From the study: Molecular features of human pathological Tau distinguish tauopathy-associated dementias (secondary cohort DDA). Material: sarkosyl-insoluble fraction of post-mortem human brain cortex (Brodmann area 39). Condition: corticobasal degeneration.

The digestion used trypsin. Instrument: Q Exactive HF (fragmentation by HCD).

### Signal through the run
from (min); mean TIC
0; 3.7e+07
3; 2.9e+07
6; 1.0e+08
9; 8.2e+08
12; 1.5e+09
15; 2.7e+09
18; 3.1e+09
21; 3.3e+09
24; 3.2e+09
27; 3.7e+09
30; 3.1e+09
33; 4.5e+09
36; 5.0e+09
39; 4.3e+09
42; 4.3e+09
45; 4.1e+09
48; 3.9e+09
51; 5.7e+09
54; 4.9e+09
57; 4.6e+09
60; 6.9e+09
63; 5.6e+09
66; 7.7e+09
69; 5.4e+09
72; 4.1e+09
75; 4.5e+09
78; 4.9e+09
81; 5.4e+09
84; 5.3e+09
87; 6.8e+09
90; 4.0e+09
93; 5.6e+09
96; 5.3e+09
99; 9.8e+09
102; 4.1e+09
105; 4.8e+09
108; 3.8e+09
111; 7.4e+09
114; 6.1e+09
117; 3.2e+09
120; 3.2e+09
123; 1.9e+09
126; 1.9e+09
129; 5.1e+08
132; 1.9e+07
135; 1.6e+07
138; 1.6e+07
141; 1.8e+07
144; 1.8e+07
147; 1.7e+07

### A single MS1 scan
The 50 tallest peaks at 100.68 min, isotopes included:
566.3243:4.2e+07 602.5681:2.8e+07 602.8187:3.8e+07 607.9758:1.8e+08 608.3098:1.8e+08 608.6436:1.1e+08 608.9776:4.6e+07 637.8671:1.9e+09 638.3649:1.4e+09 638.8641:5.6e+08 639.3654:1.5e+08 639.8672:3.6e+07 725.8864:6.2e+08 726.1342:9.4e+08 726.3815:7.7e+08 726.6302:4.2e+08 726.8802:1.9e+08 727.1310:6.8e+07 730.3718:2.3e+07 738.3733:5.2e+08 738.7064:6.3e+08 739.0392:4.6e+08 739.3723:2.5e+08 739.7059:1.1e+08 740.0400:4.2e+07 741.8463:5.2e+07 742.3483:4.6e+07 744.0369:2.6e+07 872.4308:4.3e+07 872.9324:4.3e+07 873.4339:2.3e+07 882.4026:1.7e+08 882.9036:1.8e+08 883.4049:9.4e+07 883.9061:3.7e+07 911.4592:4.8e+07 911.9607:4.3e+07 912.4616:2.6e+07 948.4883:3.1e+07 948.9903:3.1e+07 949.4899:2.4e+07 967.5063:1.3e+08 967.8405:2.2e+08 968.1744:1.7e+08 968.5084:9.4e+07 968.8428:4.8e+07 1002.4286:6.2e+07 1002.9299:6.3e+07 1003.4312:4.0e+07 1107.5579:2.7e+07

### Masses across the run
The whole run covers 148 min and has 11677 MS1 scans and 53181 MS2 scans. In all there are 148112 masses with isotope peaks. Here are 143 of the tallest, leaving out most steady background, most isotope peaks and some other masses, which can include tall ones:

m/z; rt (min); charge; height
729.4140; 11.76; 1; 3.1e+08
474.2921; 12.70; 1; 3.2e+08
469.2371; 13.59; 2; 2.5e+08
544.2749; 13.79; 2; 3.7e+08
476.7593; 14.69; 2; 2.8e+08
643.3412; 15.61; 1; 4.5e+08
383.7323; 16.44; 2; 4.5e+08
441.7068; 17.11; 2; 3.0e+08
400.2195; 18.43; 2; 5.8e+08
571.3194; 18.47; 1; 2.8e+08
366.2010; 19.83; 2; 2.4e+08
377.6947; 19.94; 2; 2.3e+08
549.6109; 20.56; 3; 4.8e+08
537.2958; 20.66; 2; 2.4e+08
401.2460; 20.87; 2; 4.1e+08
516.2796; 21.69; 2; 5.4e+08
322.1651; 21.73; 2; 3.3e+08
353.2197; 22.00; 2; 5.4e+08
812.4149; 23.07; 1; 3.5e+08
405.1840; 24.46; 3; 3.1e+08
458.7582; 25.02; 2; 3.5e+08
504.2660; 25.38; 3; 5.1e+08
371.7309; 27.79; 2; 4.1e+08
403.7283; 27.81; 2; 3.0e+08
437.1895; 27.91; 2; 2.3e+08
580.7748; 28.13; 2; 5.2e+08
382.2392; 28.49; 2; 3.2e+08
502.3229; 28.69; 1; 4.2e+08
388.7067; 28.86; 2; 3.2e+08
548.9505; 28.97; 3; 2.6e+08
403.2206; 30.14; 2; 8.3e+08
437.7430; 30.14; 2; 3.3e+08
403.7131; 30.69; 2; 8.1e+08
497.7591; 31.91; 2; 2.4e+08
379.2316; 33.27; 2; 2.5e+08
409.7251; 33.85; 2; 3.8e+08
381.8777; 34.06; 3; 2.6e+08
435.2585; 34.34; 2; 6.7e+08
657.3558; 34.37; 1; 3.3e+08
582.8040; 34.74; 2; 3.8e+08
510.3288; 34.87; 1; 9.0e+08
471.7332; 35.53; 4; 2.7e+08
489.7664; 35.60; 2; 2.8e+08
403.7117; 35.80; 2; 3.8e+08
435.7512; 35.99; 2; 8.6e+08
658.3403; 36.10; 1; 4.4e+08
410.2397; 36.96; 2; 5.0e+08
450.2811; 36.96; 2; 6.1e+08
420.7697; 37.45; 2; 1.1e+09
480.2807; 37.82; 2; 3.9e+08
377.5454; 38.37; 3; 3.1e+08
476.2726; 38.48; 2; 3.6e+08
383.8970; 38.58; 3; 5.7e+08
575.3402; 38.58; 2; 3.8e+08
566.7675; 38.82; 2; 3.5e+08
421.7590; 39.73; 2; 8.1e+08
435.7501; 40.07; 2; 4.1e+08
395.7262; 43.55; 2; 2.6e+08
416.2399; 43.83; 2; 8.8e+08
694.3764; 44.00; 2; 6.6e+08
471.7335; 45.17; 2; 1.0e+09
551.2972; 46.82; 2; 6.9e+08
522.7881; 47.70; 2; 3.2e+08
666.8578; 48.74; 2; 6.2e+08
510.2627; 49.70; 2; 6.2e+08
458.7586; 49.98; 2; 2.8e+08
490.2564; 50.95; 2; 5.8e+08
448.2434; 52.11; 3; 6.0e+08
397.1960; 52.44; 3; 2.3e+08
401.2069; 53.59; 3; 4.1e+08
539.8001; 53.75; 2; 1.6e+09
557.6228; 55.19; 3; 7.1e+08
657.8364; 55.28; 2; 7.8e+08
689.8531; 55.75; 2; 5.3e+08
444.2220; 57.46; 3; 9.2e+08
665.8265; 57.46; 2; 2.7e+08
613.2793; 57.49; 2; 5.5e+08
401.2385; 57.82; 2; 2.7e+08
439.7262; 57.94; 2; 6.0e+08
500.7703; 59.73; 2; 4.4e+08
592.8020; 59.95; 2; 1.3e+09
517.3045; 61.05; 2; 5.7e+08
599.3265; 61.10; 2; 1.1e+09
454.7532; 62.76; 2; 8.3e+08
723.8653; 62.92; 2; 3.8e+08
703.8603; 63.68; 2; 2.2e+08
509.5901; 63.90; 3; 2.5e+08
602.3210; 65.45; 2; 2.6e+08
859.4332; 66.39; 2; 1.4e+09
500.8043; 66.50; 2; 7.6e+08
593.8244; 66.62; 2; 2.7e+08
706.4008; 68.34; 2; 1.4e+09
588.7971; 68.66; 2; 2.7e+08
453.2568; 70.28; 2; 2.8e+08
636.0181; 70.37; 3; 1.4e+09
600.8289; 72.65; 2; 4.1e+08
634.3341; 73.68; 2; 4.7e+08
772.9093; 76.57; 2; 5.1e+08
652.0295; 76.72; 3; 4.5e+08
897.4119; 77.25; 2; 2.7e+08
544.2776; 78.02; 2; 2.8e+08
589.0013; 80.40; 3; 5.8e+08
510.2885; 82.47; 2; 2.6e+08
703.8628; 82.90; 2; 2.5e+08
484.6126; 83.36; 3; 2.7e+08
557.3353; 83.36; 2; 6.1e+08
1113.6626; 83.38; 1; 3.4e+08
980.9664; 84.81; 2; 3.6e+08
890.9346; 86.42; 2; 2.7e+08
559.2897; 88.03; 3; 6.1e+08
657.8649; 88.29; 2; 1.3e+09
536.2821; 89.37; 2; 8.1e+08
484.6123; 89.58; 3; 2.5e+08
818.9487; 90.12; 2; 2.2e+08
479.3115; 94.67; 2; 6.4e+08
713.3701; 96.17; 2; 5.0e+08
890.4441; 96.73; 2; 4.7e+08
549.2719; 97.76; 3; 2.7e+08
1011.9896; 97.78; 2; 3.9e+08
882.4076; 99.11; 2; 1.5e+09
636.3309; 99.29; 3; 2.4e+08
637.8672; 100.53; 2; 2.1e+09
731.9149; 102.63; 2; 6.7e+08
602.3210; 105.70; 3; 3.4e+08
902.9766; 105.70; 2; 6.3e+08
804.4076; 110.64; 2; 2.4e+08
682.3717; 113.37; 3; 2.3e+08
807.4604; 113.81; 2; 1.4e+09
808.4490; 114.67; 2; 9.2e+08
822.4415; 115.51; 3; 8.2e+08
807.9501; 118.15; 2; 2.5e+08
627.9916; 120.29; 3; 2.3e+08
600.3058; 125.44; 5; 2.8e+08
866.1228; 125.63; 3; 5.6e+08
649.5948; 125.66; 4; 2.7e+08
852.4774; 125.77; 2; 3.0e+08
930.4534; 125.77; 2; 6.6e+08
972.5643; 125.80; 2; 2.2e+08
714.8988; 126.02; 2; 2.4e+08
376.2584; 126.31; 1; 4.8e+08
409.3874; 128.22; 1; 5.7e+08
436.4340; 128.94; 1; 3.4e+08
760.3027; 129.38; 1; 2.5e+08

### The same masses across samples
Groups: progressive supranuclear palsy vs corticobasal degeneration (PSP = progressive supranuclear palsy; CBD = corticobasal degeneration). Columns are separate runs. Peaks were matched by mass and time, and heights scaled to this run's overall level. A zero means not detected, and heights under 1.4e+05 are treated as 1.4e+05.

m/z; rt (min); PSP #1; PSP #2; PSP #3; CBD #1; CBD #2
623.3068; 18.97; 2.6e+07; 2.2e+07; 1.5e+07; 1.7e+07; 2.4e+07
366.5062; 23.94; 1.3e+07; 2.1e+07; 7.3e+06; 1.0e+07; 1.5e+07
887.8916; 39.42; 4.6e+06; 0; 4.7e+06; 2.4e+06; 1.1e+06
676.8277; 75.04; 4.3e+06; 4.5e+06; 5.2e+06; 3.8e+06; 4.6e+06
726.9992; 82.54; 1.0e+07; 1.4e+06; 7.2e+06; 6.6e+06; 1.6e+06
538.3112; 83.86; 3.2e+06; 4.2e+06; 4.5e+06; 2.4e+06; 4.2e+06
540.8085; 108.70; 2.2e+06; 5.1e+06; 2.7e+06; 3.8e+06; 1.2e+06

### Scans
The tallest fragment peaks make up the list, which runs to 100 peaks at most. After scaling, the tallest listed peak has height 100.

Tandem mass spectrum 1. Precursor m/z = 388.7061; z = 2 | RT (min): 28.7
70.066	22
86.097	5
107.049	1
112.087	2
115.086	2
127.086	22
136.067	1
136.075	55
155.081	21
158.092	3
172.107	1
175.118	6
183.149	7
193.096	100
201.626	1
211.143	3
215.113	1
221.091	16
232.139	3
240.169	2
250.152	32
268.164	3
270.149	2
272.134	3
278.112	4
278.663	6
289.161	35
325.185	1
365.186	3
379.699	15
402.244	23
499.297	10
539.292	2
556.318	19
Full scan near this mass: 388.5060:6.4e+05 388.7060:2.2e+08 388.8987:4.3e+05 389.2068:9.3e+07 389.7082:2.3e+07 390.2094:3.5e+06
What each peak is:
y1 +R: 175.118
y2 +G: 232.139
y3 +G: 289.161
y4 +L: 402.244
y4^2+: 201.626
y5 +P: 499.297
y5^2+: 250.152
y6 +G: 556.318
y6^2+: 278.663
b2 +GY: 221.091
b3 +G: 278.112
y1-17: 158.092
y2-17: 215.113
y3-17: 272.134
y6-17: 539.292
y6-17^2+: 270.149
a2: 193.096
precursor-18^2+: 379.699
GP-28 internal: 127.086
GP internal: 155.081
PL-28 internal: 183.149
PL internal: 211.143
GPL internal: 268.164
GPLG internal: 325.185
Imm-P: 70.066
Imm-L/I: 86.097
Imm-R-17: 112.087
Imm-Y: 136.075
Proposed peptide: GYGPLGGR 0.99

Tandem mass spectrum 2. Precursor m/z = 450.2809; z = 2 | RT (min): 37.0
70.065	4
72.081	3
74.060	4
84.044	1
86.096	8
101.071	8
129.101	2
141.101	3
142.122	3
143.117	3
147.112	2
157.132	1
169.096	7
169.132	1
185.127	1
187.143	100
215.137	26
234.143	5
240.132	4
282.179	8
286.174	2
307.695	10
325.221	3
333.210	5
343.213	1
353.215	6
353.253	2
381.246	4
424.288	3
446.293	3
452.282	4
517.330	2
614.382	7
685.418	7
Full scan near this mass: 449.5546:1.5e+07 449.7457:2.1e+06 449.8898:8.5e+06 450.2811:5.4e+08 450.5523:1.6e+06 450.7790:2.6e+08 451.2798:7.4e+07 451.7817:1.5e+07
What each peak is:
y1 +K: 147.112
y2 +S: 234.143
y3 +V: 333.210
y4 +L: 446.293
y5 +A: 517.330
y6 +P: 614.382
y6^2+: 307.695
y7 +A: 685.418
y7^2+: 343.213
b2 +TI: 215.137
b3 +A: 286.174
y1-18: 129.101
a1: 74.060
a2: 187.143
AP-28 internal: 141.101
IA-28 internal: 157.132
AP internal: 169.096
IA internal: 185.127
APA internal: 240.132
IAP internal: 282.179
IAPA internal: 353.215
PALV internal: 381.246
Imm-P: 70.065
Imm-V: 72.081
Imm-L/I: 86.096
Proposed peptide: TIAPALVSK 0.99

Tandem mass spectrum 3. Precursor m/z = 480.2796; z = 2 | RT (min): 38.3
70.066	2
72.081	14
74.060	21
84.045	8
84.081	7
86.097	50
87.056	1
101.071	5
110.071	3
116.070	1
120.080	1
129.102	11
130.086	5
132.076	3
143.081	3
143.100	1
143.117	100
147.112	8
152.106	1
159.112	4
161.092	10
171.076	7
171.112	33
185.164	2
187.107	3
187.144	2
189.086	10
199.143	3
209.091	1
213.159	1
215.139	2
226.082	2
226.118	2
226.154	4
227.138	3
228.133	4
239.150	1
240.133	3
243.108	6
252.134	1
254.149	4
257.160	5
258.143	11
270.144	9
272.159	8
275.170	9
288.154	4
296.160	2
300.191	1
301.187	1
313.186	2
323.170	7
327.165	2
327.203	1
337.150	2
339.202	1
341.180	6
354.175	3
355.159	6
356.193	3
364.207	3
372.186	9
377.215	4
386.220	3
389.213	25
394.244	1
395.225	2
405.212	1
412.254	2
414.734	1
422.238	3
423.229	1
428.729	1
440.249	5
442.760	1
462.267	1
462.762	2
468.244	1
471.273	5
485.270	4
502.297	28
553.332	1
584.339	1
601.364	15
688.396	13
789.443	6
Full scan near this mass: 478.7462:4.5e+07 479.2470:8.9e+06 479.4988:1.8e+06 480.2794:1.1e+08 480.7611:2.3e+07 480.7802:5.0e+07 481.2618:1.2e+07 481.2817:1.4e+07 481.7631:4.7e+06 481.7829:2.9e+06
What each peak is:
y1 +K: 147.112
y2 +Q: 275.170
y3 +N: 389.213
y4 +I: 502.297
y5 +V: 601.364
y5^2+: 301.187
y6 +S: 688.396
y7 +T: 789.443
y7^2+: 395.225
b2 +GL: 171.112
b3 +T: 272.159
y1-18: 129.102
y1-17: 130.086
y2-18: 257.160
y2-17: 258.143
y3-17: 372.186
y4-17: 485.270
y5-17: 584.339
y7-18^2+: 386.220
y8-18^2+: 442.760
b3-18: 254.149
b4-18: 341.180
b5-18: 440.249
b6-18: 553.332
a2: 143.117
precursor-18^2+: 471.273
SV-28 internal: 159.112
TS-28 internal: 161.092
TS-18 internal: 171.076
VI-28 internal: 185.164
SV internal: 187.107
LT-28 internal: 187.144
TS internal: 189.086
VI internal: 213.159
LT internal: 215.139
IN internal: 228.133
NQ internal: 243.108
TSV-18 internal: 270.144
TSV internal: 288.154
SVI internal: 300.191
VIN internal: 327.203
INQ internal: 356.193
Imm-V: 72.081
Imm-T: 74.060
Imm-Q-17: 84.045
Imm-K-17: 84.081
Imm-L/I: 86.097
Imm-N: 87.056
Imm-Q: 101.071
Proposed peptide: GLTSVINQK 0.99

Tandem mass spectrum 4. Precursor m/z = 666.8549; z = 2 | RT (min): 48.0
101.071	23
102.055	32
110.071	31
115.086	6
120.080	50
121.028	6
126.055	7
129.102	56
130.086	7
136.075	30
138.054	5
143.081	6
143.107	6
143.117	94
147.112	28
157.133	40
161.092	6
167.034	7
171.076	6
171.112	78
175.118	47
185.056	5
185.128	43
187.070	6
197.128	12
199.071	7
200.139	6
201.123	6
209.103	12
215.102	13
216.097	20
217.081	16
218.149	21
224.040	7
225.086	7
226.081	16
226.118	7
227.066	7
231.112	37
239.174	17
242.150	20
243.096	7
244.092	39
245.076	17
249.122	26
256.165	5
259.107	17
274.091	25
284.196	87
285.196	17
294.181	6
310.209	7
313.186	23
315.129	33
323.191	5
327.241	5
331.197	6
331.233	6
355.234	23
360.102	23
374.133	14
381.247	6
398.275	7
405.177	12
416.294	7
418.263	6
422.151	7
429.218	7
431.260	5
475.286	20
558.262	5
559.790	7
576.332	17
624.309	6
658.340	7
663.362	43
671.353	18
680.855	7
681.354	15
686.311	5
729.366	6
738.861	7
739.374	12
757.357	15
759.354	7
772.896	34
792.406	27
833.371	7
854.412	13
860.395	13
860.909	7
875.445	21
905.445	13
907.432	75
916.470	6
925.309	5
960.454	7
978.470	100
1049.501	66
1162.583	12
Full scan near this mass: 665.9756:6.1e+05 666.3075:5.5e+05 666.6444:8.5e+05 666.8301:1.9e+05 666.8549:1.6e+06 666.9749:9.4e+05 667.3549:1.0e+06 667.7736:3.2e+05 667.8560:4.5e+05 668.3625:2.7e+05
What each peak is:
y1 +K: 147.112
y2 +A: 218.149
y3 +I: 331.233
y4 +S: 418.263
y5 +G: 475.286
y6 +T: 576.332
y7 +S: 663.362
y8 +E: 792.406
y9 +D: 907.432
y10 +A: 978.470
y11 +A: 1049.501
y12 +L: 1162.583
b2 +GI: 171.112
b3 +L: 284.196
b4 +A: 355.234
y1-18: 129.102
y1-17: 130.086
y2-18: 200.139
y2-17: 201.123
y10-18: 960.454
a2: 143.117
precursor-17^2+: 658.340
LAA internal: 256.165
Imm-E: 102.055
Proposed peptide: GILAADESTGSIAK 0.99

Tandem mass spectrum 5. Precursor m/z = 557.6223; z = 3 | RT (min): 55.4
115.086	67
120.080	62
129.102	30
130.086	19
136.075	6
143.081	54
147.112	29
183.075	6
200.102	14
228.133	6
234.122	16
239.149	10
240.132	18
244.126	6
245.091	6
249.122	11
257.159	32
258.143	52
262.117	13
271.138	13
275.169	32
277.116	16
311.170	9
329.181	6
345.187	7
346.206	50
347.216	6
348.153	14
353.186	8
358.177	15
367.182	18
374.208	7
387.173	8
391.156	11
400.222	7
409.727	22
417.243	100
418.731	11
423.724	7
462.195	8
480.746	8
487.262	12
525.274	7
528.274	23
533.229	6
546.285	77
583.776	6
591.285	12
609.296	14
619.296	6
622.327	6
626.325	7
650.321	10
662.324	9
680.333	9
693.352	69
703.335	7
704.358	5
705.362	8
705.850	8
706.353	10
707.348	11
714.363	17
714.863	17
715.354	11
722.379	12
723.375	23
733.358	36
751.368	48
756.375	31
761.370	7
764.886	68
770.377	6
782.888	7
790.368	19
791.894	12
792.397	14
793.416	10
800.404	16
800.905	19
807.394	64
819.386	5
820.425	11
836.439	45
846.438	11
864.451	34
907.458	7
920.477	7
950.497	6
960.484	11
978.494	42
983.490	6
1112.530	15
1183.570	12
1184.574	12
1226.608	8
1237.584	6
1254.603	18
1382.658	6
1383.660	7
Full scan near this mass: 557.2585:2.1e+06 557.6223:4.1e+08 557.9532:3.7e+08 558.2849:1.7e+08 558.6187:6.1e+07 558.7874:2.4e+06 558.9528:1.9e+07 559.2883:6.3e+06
What each peak is:
y1 +K: 147.112
y2 +Q: 275.169
y3 +A: 346.206
y4 +A: 417.243
y5 +E: 546.285
y6 +F: 693.352
y7 +N: 807.394
y8 +L: 920.477
y12^2+: 714.363
y13^2+ +T: 764.886
y14^2+ +A: 800.404
b2 +AA: 143.081
b3 +T: 244.126
b5 +SR: 487.262
b6 +Y: 650.321
b7 +T: 751.368
b8 +L: 864.451
b9 +N: 978.494
b11 +FE: 1254.603
y1-18: 129.102
y1-17: 130.086
y2-18: 257.159
y2-17: 258.143
y3-17: 329.181
y5-18: 528.274
y7-17: 790.368
y12-18^2+: 705.362
y12-17^2+: 705.850
y13-17^2+: 756.375
y14-17^2+: 791.894
b7-18: 733.358
b7-18^2+: 367.182
b8-18: 846.438
b8-18^2+: 423.724
b9-18: 960.484
b9-18^2+: 480.746
b11-17: 1237.584
b11-17^2+: 619.296
a2: 115.086
a6: 622.327
a7: 723.375
a9: 950.497
a11: 1226.608
AQ internal: 200.102
LN internal: 228.133
NF-28 internal: 234.122
FE-28 internal: 249.122
NF internal: 262.117
AAQ internal: 271.138
FE internal: 277.116
TSR internal: 345.187
FEA internal: 348.153
NFE internal: 391.156
NFEA internal: 462.195
Imm-F: 120.080
Imm-Y: 136.075
y12-17^2+ M+1: 706.353
y12^2+ M+1: 714.863
y14-17^2+ M+1: 792.397
y14^2+ M+1: 800.905
Proposed peptide: AATSRYTLNFEAAQK 0.99

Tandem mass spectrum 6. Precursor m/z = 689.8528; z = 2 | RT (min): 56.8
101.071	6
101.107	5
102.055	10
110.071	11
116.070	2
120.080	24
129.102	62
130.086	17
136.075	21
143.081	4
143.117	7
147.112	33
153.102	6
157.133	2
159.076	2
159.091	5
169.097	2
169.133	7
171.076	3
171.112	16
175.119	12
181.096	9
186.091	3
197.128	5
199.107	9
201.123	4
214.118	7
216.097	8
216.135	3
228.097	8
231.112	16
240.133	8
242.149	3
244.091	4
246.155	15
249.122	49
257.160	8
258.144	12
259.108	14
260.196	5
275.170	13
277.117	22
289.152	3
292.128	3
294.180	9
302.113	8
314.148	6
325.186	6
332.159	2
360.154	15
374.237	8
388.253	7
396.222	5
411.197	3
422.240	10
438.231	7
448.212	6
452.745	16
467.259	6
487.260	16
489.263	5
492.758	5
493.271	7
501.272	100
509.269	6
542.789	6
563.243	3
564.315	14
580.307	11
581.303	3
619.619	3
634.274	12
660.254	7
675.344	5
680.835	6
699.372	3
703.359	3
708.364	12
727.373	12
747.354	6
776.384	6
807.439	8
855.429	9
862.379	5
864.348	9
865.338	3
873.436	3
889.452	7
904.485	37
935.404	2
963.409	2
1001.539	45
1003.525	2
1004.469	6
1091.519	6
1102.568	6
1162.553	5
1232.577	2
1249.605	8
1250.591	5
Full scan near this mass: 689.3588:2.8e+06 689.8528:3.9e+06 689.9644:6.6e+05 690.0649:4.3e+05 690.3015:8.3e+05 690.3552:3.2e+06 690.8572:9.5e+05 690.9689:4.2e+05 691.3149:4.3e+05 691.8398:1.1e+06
What each peak is:
y1 +K: 147.112
y2 +Q: 275.170
y3 +Y: 438.231
y4 +A: 509.269
y5 +A: 580.307
y6 +Q: 708.364
y7 +V: 807.439
y8 +P: 904.485
y8^2+: 452.745
y9 +P: 1001.539
y9^2+: 501.272
b2 +EF: 277.117
y1-18: 129.102
y1-17: 130.086
y2-18: 257.160
y2-17: 258.144
y9-17^2+: 492.758
y10-18^2+: 542.789
b2-18: 259.108
b3-18: 360.154
a1: 102.055
a2: 249.122
AA internal: 143.081
PV-28 internal: 169.133
TP-28 internal: 171.112
TP-18 internal: 181.096
PV internal: 197.128
TP internal: 199.107
YQ internal: 292.128
PPV internal: 294.180
PVQ internal: 325.186
PVQA internal: 396.222
PPVQ internal: 422.240
PVQAA internal: 467.259
PPVQA internal: 493.271
PPVQAA internal: 564.315
Imm-Q: 101.071
Imm-K: 101.107
Imm-F: 120.080
Imm-Y: 136.075
Proposed peptide: EFTPPVQAAYQK 0.99

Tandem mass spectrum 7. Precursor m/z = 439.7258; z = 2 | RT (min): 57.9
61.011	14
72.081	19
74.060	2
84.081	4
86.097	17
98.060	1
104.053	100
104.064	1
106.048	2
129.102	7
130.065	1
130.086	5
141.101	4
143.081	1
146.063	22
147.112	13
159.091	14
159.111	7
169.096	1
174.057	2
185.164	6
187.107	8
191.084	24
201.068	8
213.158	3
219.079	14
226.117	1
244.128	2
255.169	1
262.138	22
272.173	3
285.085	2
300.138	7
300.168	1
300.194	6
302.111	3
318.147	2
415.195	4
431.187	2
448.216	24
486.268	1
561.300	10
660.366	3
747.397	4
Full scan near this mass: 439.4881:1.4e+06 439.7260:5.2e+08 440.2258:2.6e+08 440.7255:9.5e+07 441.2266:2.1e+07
What each peak is:
y1 +K: 147.112
y2 +D: 262.138
y3 +W: 448.216
y4 +I: 561.300
y5 +V: 660.366
y6 +S: 747.397
b2 +MS: 219.079
b3 +V: 318.147
y1-18: 129.102
y1-17: 130.086
y2-18: 244.128
y3-17: 431.187
b2-18: 201.068
b3-18: 300.138
a2: 191.084
SV-28 internal: 159.111
SV-18 internal: 169.096
VI-28 internal: 185.164
SV internal: 187.107
VI internal: 213.158
IW-28 internal: 272.173
IW internal: 300.168
WD internal: 302.111
IWD internal: 415.195
SVIW internal: 486.268
Imm-V: 72.081
Imm-K-17: 84.081
Imm-L/I: 86.097
Imm-M: 104.053
Imm-W: 159.091
Proposed peptide: MSVIWDK 0.99

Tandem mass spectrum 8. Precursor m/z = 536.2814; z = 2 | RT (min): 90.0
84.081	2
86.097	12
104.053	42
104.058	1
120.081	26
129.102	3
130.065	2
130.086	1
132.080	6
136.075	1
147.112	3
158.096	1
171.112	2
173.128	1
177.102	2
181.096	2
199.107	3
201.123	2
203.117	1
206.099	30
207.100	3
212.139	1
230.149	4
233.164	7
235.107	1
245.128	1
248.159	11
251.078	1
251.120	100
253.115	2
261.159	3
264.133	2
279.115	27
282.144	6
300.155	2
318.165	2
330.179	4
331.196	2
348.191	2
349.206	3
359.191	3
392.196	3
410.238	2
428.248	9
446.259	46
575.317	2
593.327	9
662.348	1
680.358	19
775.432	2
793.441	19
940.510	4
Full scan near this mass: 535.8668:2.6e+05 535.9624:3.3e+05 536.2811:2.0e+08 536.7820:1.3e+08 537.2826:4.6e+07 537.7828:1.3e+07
What each peak is:
y1 +K: 147.112
y2 +T: 248.159
y3 +T: 349.206
y4 +P: 446.259
y5 +F: 593.327
y6 +S: 680.358
y7 +L: 793.441
y8 +F: 940.510
b2 +MF: 279.115
b3 +L: 392.196
y1-18: 129.102
y1-17: 130.086
y2-18: 230.149
y3-18: 331.196
y4-18: 428.248
y5-18: 575.317
y6-18: 662.348
y7-18: 775.432
a2: 251.120
PT-28 internal: 171.112
LS-28 internal: 173.128
PT-18 internal: 181.096
PT internal: 199.107
LS internal: 201.123
FL-28 internal: 233.164
SF internal: 235.107
FP internal: 245.128
FL internal: 261.159
PTT-18 internal: 282.144
PTT internal: 300.155
FLS-18 internal: 330.179
FLS internal: 348.191
Imm-K-17: 84.081
Imm-L/I: 86.097
Imm-M: 104.053
Imm-F: 120.081
Proposed peptide: MFLSFPTTK 0.99

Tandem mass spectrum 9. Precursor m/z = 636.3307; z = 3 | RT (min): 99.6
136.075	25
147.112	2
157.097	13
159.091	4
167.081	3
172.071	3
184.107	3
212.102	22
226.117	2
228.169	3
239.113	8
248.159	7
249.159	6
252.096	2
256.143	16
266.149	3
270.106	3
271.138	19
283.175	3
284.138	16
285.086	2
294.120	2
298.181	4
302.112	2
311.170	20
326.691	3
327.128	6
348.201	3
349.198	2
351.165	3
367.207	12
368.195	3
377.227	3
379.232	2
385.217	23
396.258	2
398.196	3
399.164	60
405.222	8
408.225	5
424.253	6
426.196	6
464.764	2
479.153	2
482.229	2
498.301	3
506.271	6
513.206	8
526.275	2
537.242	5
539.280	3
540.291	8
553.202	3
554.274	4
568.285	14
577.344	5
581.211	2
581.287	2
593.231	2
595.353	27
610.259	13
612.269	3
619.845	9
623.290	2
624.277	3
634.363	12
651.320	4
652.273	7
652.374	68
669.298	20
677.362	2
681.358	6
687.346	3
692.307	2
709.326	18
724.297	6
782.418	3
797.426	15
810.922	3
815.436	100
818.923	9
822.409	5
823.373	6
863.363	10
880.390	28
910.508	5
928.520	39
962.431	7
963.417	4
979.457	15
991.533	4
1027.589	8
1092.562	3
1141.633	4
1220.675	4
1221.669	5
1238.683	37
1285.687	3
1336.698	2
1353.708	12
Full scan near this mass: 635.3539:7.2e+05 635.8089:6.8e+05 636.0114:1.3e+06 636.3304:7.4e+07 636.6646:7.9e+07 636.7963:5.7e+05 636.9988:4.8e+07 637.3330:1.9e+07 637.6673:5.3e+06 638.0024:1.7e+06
What each peak is:
y1 +K: 147.112
y2 +T: 248.159
y3 +H: 385.217
y4 +L: 498.301
y5 +P: 595.353
y5^2+: 298.181
y6 +G: 652.374
y6^2+: 326.691
y7 +Y: 815.436
y7^2+: 408.225
y8 +L: 928.520
y8^2+: 464.764
y9 +V: 1027.589
y10 +N: 1141.633
y11 +P: 1238.683
y11^2+: 619.845
y12 +D: 1353.708
y12^2+: 677.362
y14^2+ +PW: 818.923
b2 +VG: 157.097
b3 +N: 271.138
b4 +P: 368.195
b5 +W: 554.274
b6 +D: 669.298
b8 +PN: 880.390
b9 +V: 979.457
y3-18: 367.207
y3-18^2+: 184.107
y5-18: 577.344
y6-18: 634.363
y7-18: 797.426
y8-18: 910.508
y11-18: 1220.675
b4-17: 351.165
b5-17: 537.242
b6-17: 652.273
b8-17: 863.363
b9-17: 962.431
a5: 526.275
GN internal: 172.071
NP internal: 212.102
HT internal: 239.113
PW-28 internal: 256.143
PW internal: 284.138
WD internal: 302.112
PNV internal: 311.170
DPN internal: 327.128
PLH internal: 348.201
PWD internal: 399.164
GPLH internal: 405.222
PNVL internal: 424.253
DPNV internal: 426.196
NPWD internal: 513.206
PWDPN internal: 610.259
PWDPNV internal: 709.326
Imm-Y: 136.075
Imm-W: 159.091
y11-18 M+1: 1221.669
Proposed peptide: VGNPWDPNVLYGPLHTK 0.99

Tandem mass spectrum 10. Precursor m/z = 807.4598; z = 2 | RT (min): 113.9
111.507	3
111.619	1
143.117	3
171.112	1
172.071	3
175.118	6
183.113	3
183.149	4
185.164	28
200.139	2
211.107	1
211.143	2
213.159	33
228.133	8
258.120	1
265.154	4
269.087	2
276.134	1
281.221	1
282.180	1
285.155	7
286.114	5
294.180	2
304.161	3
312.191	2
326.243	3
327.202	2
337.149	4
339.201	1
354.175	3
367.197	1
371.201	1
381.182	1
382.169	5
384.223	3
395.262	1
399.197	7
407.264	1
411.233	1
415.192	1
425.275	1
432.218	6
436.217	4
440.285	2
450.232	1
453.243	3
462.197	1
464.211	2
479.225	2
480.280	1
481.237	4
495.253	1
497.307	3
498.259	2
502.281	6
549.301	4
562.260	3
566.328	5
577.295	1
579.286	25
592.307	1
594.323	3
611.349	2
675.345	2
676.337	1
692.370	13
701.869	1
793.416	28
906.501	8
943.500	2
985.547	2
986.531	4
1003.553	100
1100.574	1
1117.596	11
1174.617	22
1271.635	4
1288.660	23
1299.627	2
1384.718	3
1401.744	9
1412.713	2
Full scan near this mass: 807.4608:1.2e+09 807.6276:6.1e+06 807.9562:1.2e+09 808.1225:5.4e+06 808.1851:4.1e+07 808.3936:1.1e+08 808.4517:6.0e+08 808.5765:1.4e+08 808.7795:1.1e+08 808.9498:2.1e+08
What each peak is:
y1 +R: 175.118
y2 +E: 304.161
y3 +Q: 432.218
y4 +F: 579.286
y5 +I: 692.370
y6 +T: 793.416
y7 +I: 906.501
y8 +P: 1003.553
y8^2+: 502.281
y9 +N: 1117.596
y10 +G: 1174.617
y11 +N: 1288.660
y12 +I: 1401.744
b2 +LV: 213.159
b3 +I: 326.243
b4 +N: 440.285
b5 +G: 497.307
b6 +N: 611.349
y3-17: 415.192
y4-17: 562.260
y5-17: 675.345
y8-18: 985.547
y8-17: 986.531
y9-17: 1100.574
y11-17: 1271.635
y12-17: 1384.718
b5-17: 480.280
b6-17: 594.323
a2: 185.164
NG internal: 172.071
PI-28 internal: 183.149
IN-28 internal: 200.139
PI internal: 211.143
IN internal: 228.133
FQ internal: 276.134
ING internal: 285.155
NGN internal: 286.114
PIT-18 internal: 294.180
PIT internal: 312.191
VIN internal: 327.202
VING internal: 384.223
INGN internal: 399.197
PITI internal: 425.275
Proposed peptide: LVINGNPITIFQER 0.90

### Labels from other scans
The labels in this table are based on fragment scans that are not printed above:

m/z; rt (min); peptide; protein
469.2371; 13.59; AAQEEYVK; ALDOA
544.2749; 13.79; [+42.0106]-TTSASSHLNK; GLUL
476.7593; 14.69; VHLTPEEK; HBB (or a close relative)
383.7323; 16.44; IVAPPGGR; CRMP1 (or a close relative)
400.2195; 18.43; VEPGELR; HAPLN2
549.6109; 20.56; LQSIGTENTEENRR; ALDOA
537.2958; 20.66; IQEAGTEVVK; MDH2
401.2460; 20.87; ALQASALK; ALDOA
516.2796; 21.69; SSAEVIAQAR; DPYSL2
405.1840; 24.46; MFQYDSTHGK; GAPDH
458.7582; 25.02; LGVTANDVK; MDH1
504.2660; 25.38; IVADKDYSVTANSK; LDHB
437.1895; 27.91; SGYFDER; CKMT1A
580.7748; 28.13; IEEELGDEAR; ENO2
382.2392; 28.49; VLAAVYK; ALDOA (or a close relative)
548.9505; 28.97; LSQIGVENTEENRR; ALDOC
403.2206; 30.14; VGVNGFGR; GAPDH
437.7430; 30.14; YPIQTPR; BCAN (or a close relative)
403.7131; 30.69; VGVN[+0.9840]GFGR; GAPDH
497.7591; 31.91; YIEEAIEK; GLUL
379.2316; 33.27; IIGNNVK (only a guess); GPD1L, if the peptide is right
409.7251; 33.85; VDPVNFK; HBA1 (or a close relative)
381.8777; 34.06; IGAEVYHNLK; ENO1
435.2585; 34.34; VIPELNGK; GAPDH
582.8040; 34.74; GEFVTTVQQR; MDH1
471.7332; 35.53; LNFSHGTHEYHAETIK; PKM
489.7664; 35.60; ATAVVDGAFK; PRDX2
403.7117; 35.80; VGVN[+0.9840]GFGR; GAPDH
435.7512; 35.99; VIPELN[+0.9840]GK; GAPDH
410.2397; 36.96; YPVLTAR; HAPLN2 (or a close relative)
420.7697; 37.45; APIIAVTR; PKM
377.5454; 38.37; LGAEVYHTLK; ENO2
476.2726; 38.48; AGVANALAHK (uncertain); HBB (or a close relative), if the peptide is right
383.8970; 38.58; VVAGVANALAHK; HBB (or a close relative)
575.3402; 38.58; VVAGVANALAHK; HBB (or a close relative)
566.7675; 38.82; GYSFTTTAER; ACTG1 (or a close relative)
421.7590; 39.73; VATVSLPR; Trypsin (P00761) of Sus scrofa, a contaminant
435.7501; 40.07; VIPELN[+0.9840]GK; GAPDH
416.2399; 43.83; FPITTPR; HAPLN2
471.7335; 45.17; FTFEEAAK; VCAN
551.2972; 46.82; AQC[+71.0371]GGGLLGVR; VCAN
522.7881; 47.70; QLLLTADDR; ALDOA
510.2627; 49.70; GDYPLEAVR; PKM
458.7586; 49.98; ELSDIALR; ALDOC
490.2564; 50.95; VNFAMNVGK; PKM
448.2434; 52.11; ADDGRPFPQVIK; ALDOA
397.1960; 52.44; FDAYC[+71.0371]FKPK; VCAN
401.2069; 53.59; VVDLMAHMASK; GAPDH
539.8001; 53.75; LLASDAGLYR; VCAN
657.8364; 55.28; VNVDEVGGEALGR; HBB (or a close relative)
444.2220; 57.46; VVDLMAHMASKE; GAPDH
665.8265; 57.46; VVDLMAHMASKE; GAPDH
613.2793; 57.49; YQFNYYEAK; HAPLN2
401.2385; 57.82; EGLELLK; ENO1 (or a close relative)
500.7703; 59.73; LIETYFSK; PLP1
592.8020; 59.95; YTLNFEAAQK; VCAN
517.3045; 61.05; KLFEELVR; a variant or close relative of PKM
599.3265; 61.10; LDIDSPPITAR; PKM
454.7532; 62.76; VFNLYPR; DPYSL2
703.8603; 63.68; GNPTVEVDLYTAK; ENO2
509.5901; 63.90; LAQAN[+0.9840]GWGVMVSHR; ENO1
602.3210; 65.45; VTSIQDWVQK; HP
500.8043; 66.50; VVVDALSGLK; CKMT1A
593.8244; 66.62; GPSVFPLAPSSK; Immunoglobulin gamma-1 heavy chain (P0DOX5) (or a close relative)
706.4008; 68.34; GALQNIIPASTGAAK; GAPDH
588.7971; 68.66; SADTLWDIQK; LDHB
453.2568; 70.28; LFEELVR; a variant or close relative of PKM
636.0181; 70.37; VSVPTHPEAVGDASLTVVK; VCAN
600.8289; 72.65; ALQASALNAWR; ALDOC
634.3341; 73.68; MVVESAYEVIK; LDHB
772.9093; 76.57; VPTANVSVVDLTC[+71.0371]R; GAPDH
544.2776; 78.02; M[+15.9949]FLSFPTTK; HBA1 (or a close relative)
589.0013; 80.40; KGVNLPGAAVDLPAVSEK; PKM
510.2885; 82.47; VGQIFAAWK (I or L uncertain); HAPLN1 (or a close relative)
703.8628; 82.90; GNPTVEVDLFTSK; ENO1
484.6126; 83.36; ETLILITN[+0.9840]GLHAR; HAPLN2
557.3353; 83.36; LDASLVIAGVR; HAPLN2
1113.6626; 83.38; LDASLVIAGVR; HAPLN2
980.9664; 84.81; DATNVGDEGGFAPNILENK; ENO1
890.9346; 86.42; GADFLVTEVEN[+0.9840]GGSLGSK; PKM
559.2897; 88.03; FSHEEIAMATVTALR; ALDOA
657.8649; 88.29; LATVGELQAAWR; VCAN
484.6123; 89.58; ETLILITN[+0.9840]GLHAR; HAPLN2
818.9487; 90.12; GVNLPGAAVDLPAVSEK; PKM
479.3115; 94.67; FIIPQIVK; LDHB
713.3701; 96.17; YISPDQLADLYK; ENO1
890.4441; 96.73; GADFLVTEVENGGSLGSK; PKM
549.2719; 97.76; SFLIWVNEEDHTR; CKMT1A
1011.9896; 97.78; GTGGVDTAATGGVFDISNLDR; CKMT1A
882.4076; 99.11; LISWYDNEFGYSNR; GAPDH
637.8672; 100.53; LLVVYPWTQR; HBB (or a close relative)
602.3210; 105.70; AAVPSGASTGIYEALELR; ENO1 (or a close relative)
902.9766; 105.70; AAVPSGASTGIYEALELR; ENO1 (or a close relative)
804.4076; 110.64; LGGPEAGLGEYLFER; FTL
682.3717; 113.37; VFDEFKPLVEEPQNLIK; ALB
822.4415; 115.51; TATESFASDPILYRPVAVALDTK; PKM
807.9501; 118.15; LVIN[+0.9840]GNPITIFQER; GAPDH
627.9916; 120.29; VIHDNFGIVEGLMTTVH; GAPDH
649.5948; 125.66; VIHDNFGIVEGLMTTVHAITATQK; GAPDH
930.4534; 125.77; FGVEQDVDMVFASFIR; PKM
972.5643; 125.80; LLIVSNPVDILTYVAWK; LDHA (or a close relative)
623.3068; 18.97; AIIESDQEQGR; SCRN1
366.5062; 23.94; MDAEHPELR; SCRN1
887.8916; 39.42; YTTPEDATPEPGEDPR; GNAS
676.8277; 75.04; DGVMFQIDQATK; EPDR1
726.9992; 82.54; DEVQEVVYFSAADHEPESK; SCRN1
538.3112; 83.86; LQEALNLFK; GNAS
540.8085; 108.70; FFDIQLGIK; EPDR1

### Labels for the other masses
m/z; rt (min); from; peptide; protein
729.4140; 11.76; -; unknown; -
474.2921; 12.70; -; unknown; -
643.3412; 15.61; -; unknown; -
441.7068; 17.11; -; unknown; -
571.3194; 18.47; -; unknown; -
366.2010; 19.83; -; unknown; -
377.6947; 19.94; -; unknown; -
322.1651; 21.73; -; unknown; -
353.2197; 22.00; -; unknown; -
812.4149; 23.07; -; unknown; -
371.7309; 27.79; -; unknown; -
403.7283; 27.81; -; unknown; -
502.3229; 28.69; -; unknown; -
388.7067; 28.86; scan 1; GYGPLGGR; HAPLN2
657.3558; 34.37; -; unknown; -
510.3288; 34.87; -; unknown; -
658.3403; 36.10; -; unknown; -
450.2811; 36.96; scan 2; TIAPALVSK; ENO1
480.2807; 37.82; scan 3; GLTSVINQK; LDHB
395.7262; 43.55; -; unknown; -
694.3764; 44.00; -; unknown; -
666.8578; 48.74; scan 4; GILAADESTGSIAK; ALDOA
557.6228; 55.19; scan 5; AATSRYTLNFEAAQK; VCAN
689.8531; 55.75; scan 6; EFTPPVQAAYQK; HBB (or a close relative)
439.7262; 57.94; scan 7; MSVIWDK; DPYSL2 (or a close relative)
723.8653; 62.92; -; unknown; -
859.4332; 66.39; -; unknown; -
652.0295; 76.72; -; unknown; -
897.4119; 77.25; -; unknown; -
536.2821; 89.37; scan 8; MFLSFPTTK; HBA1 (or a close relative)
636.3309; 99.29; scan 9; VGNPWDPNVLYGPLHTK; ALDH7A1
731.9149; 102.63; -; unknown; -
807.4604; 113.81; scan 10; LVINGNPITIFQER; GAPDH
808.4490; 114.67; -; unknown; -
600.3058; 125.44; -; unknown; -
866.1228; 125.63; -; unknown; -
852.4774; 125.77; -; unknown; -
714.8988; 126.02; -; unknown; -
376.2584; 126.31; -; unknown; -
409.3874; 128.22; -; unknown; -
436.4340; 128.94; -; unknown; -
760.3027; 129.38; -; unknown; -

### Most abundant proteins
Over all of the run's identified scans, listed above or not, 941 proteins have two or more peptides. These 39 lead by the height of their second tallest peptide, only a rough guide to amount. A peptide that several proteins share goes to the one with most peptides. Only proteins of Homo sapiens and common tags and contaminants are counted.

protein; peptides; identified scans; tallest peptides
Glyceraldehyde-3-phosphate dehydrogenase (GAPDH, P04406); 61; 1093; 1.5e+09 1.4e+09 1.4e+09
Versican core protein (VCAN, P13611); 62; 687; 1.6e+09 1.4e+09 1.3e+09
Pyruvate kinase PKM (PKM, P14618); 72; 758; 1.1e+09 1.1e+09 8.2e+08
Dihydropyrimidinase-related protein 2 (DPYSL2, Q16555); 35; 814; 1.2e+09 9.9e+08 8.3e+08
Hemoglobin subunit beta (HBB, P68871); 22; 227; 2.1e+09 9.9e+08 7.8e+08
Dihydropyrimidinase-related protein 1 (CRMP1, Q14194); 39; 282; 1.5e+09 9.5e+08 5.9e+08
L-lactate dehydrogenase B chain (LDHB, P07195); 27; 231; 6.7e+08 6.5e+08 6.4e+08
Fructose-bisphosphate aldolase A (ALDOA, P04075); 54; 386; 9.3e+08 6.2e+08 6.1e+08
Alpha-enolase (ENO1, P06733); 35; 401; 6.3e+08 6.1e+08 5.0e+08
Hyaluronan and proteoglycan link protein 2 (HAPLN2, Q9GZV7); 35; 322; 8.8e+08 6.1e+08 5.8e+08
Hemoglobin subunit alpha (HBA1, P69905); 19; 252; 8.1e+08 6.0e+08 5.0e+08
Creatine kinase U-type, mitochondrial (CKMT1A, P12532); 23; 195; 7.6e+08 3.9e+08 2.7e+08
Malate dehydrogenase, cytoplasmic (MDH1, P40925); 24; 158; 3.8e+08 3.6e+08 3.5e+08
Actin, cytoplasmic 2 (ACTG1, P63261); 26; 179; 3.5e+08 3.5e+08 3.3e+08
Fructose-bisphosphate aldolase C (ALDOC, P09972); 32; 183; 4.1e+08 3.4e+08 2.8e+08
Gamma-enolase (ENO2, P09104); 24; 301; 5.2e+08 3.1e+08 2.2e+08
Glutamine synthetase (GLUL, P15104); 19; 104; 3.7e+08 2.4e+08 1.4e+08
Albumin (ALB, P02768); 47; 197; 3.4e+08 2.3e+08 1.7e+08
Trypsin (P00761, Sus scrofa), a common contaminant; 4; 44; 8.1e+08 2.2e+08 2.0e+08
Brevican core protein (BCAN, Q96GW7); 35; 113; 3.3e+08 2.1e+08 1.4e+08
Haptoglobin (HP, P00738); 27; 106; 2.6e+08 2.1e+08 1.2e+08
Glial fibrillary acidic protein (GFAP, P14136); 38; 140; 2.1e+08 2.0e+08 1.1e+08
Aspartate aminotransferase, mitochondrial (GOT2, P00505); 30; 109; 3.2e+08 1.9e+08 1.6e+08
Phosphatidylethanolamine-binding protein 1 (PEBP1, P30086); 14; 86; 2.4e+08 1.9e+08 1.7e+08
Ferritin heavy chain (FTH1, P02794); 16; 78; 2.1e+08 1.9e+08 1.4e+08
Glutamate dehydrogenase 1, mitochondrial (GLUD1, P00367); 47; 265; 2.4e+08 1.8e+08 1.8e+08
Aldehyde dehydrogenase, mitochondrial (ALDH2, P05091); 30; 152; 2.1e+08 1.8e+08 1.7e+08
Immunoglobulin gamma-1 heavy chain (P0DOX5); 19; 94; 2.7e+08 1.8e+08 1.2e+08
Malate dehydrogenase, mitochondrial (MDH2, P40926); 19; 93; 2.4e+08 1.8e+08 1.8e+08
Alpha-aminoadipic semialdehyde dehydrogenase (ALDH7A1, P49419); 33; 177; 2.4e+08 1.7e+08 1.5e+08
Triosephosphate isomerase (TPI1, P60174); 17; 106; 3.0e+08 1.7e+08 1.4e+08
Peroxiredoxin-2 (PRDX2, P32119); 12; 45; 2.8e+08 1.7e+08 1.6e+08
Aspartate aminotransferase, cytoplasmic (GOT1, P17174); 30; 120; 1.9e+08 1.6e+08 1.6e+08
L-lactate dehydrogenase A chain (LDHA, P00338); 17; 98; 2.2e+08 1.6e+08 1.5e+08
Heat shock cognate 71 kDa protein (HSPA8, P11142); 41; 189; 1.5e+08 1.5e+08 1.4e+08
Calmodulin-1 (CALM1, P0DP23); 14; 81; 2.1e+08 1.5e+08 1.1e+08
Proteasome subunit alpha type-6 (PSMA6, P60900); 17; 65; 1.8e+08 1.5e+08 9.6e+07
Peroxiredoxin-1 (PRDX1, Q06830); 15; 60; 2.2e+08 1.5e+08 1.2e+08
Dihydropyrimidinase-related protein 3 (DPYSL3, Q14195); 30; 181; 1.6e+08 1.4e+08 1.0e+08

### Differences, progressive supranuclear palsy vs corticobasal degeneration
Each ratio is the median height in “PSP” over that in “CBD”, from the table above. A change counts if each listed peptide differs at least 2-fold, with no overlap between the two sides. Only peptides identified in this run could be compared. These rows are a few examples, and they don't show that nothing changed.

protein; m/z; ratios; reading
Guanine nucleotide-binding protein G(s) subunit alpha isoforms short (GNAS, P63092); 887.8916, 538.3112; 2.6, 1.3; not clearly different
Mammalian ependymin-related protein 1 (EPDR1, Q9UM22); 540.8085, 676.8277; 1.1, 1.1; not clearly different
Secernin-1 (SCRN1, Q12765); 623.3068, 366.5062, 726.9992; 1.1, 1, 1.8; not clearly different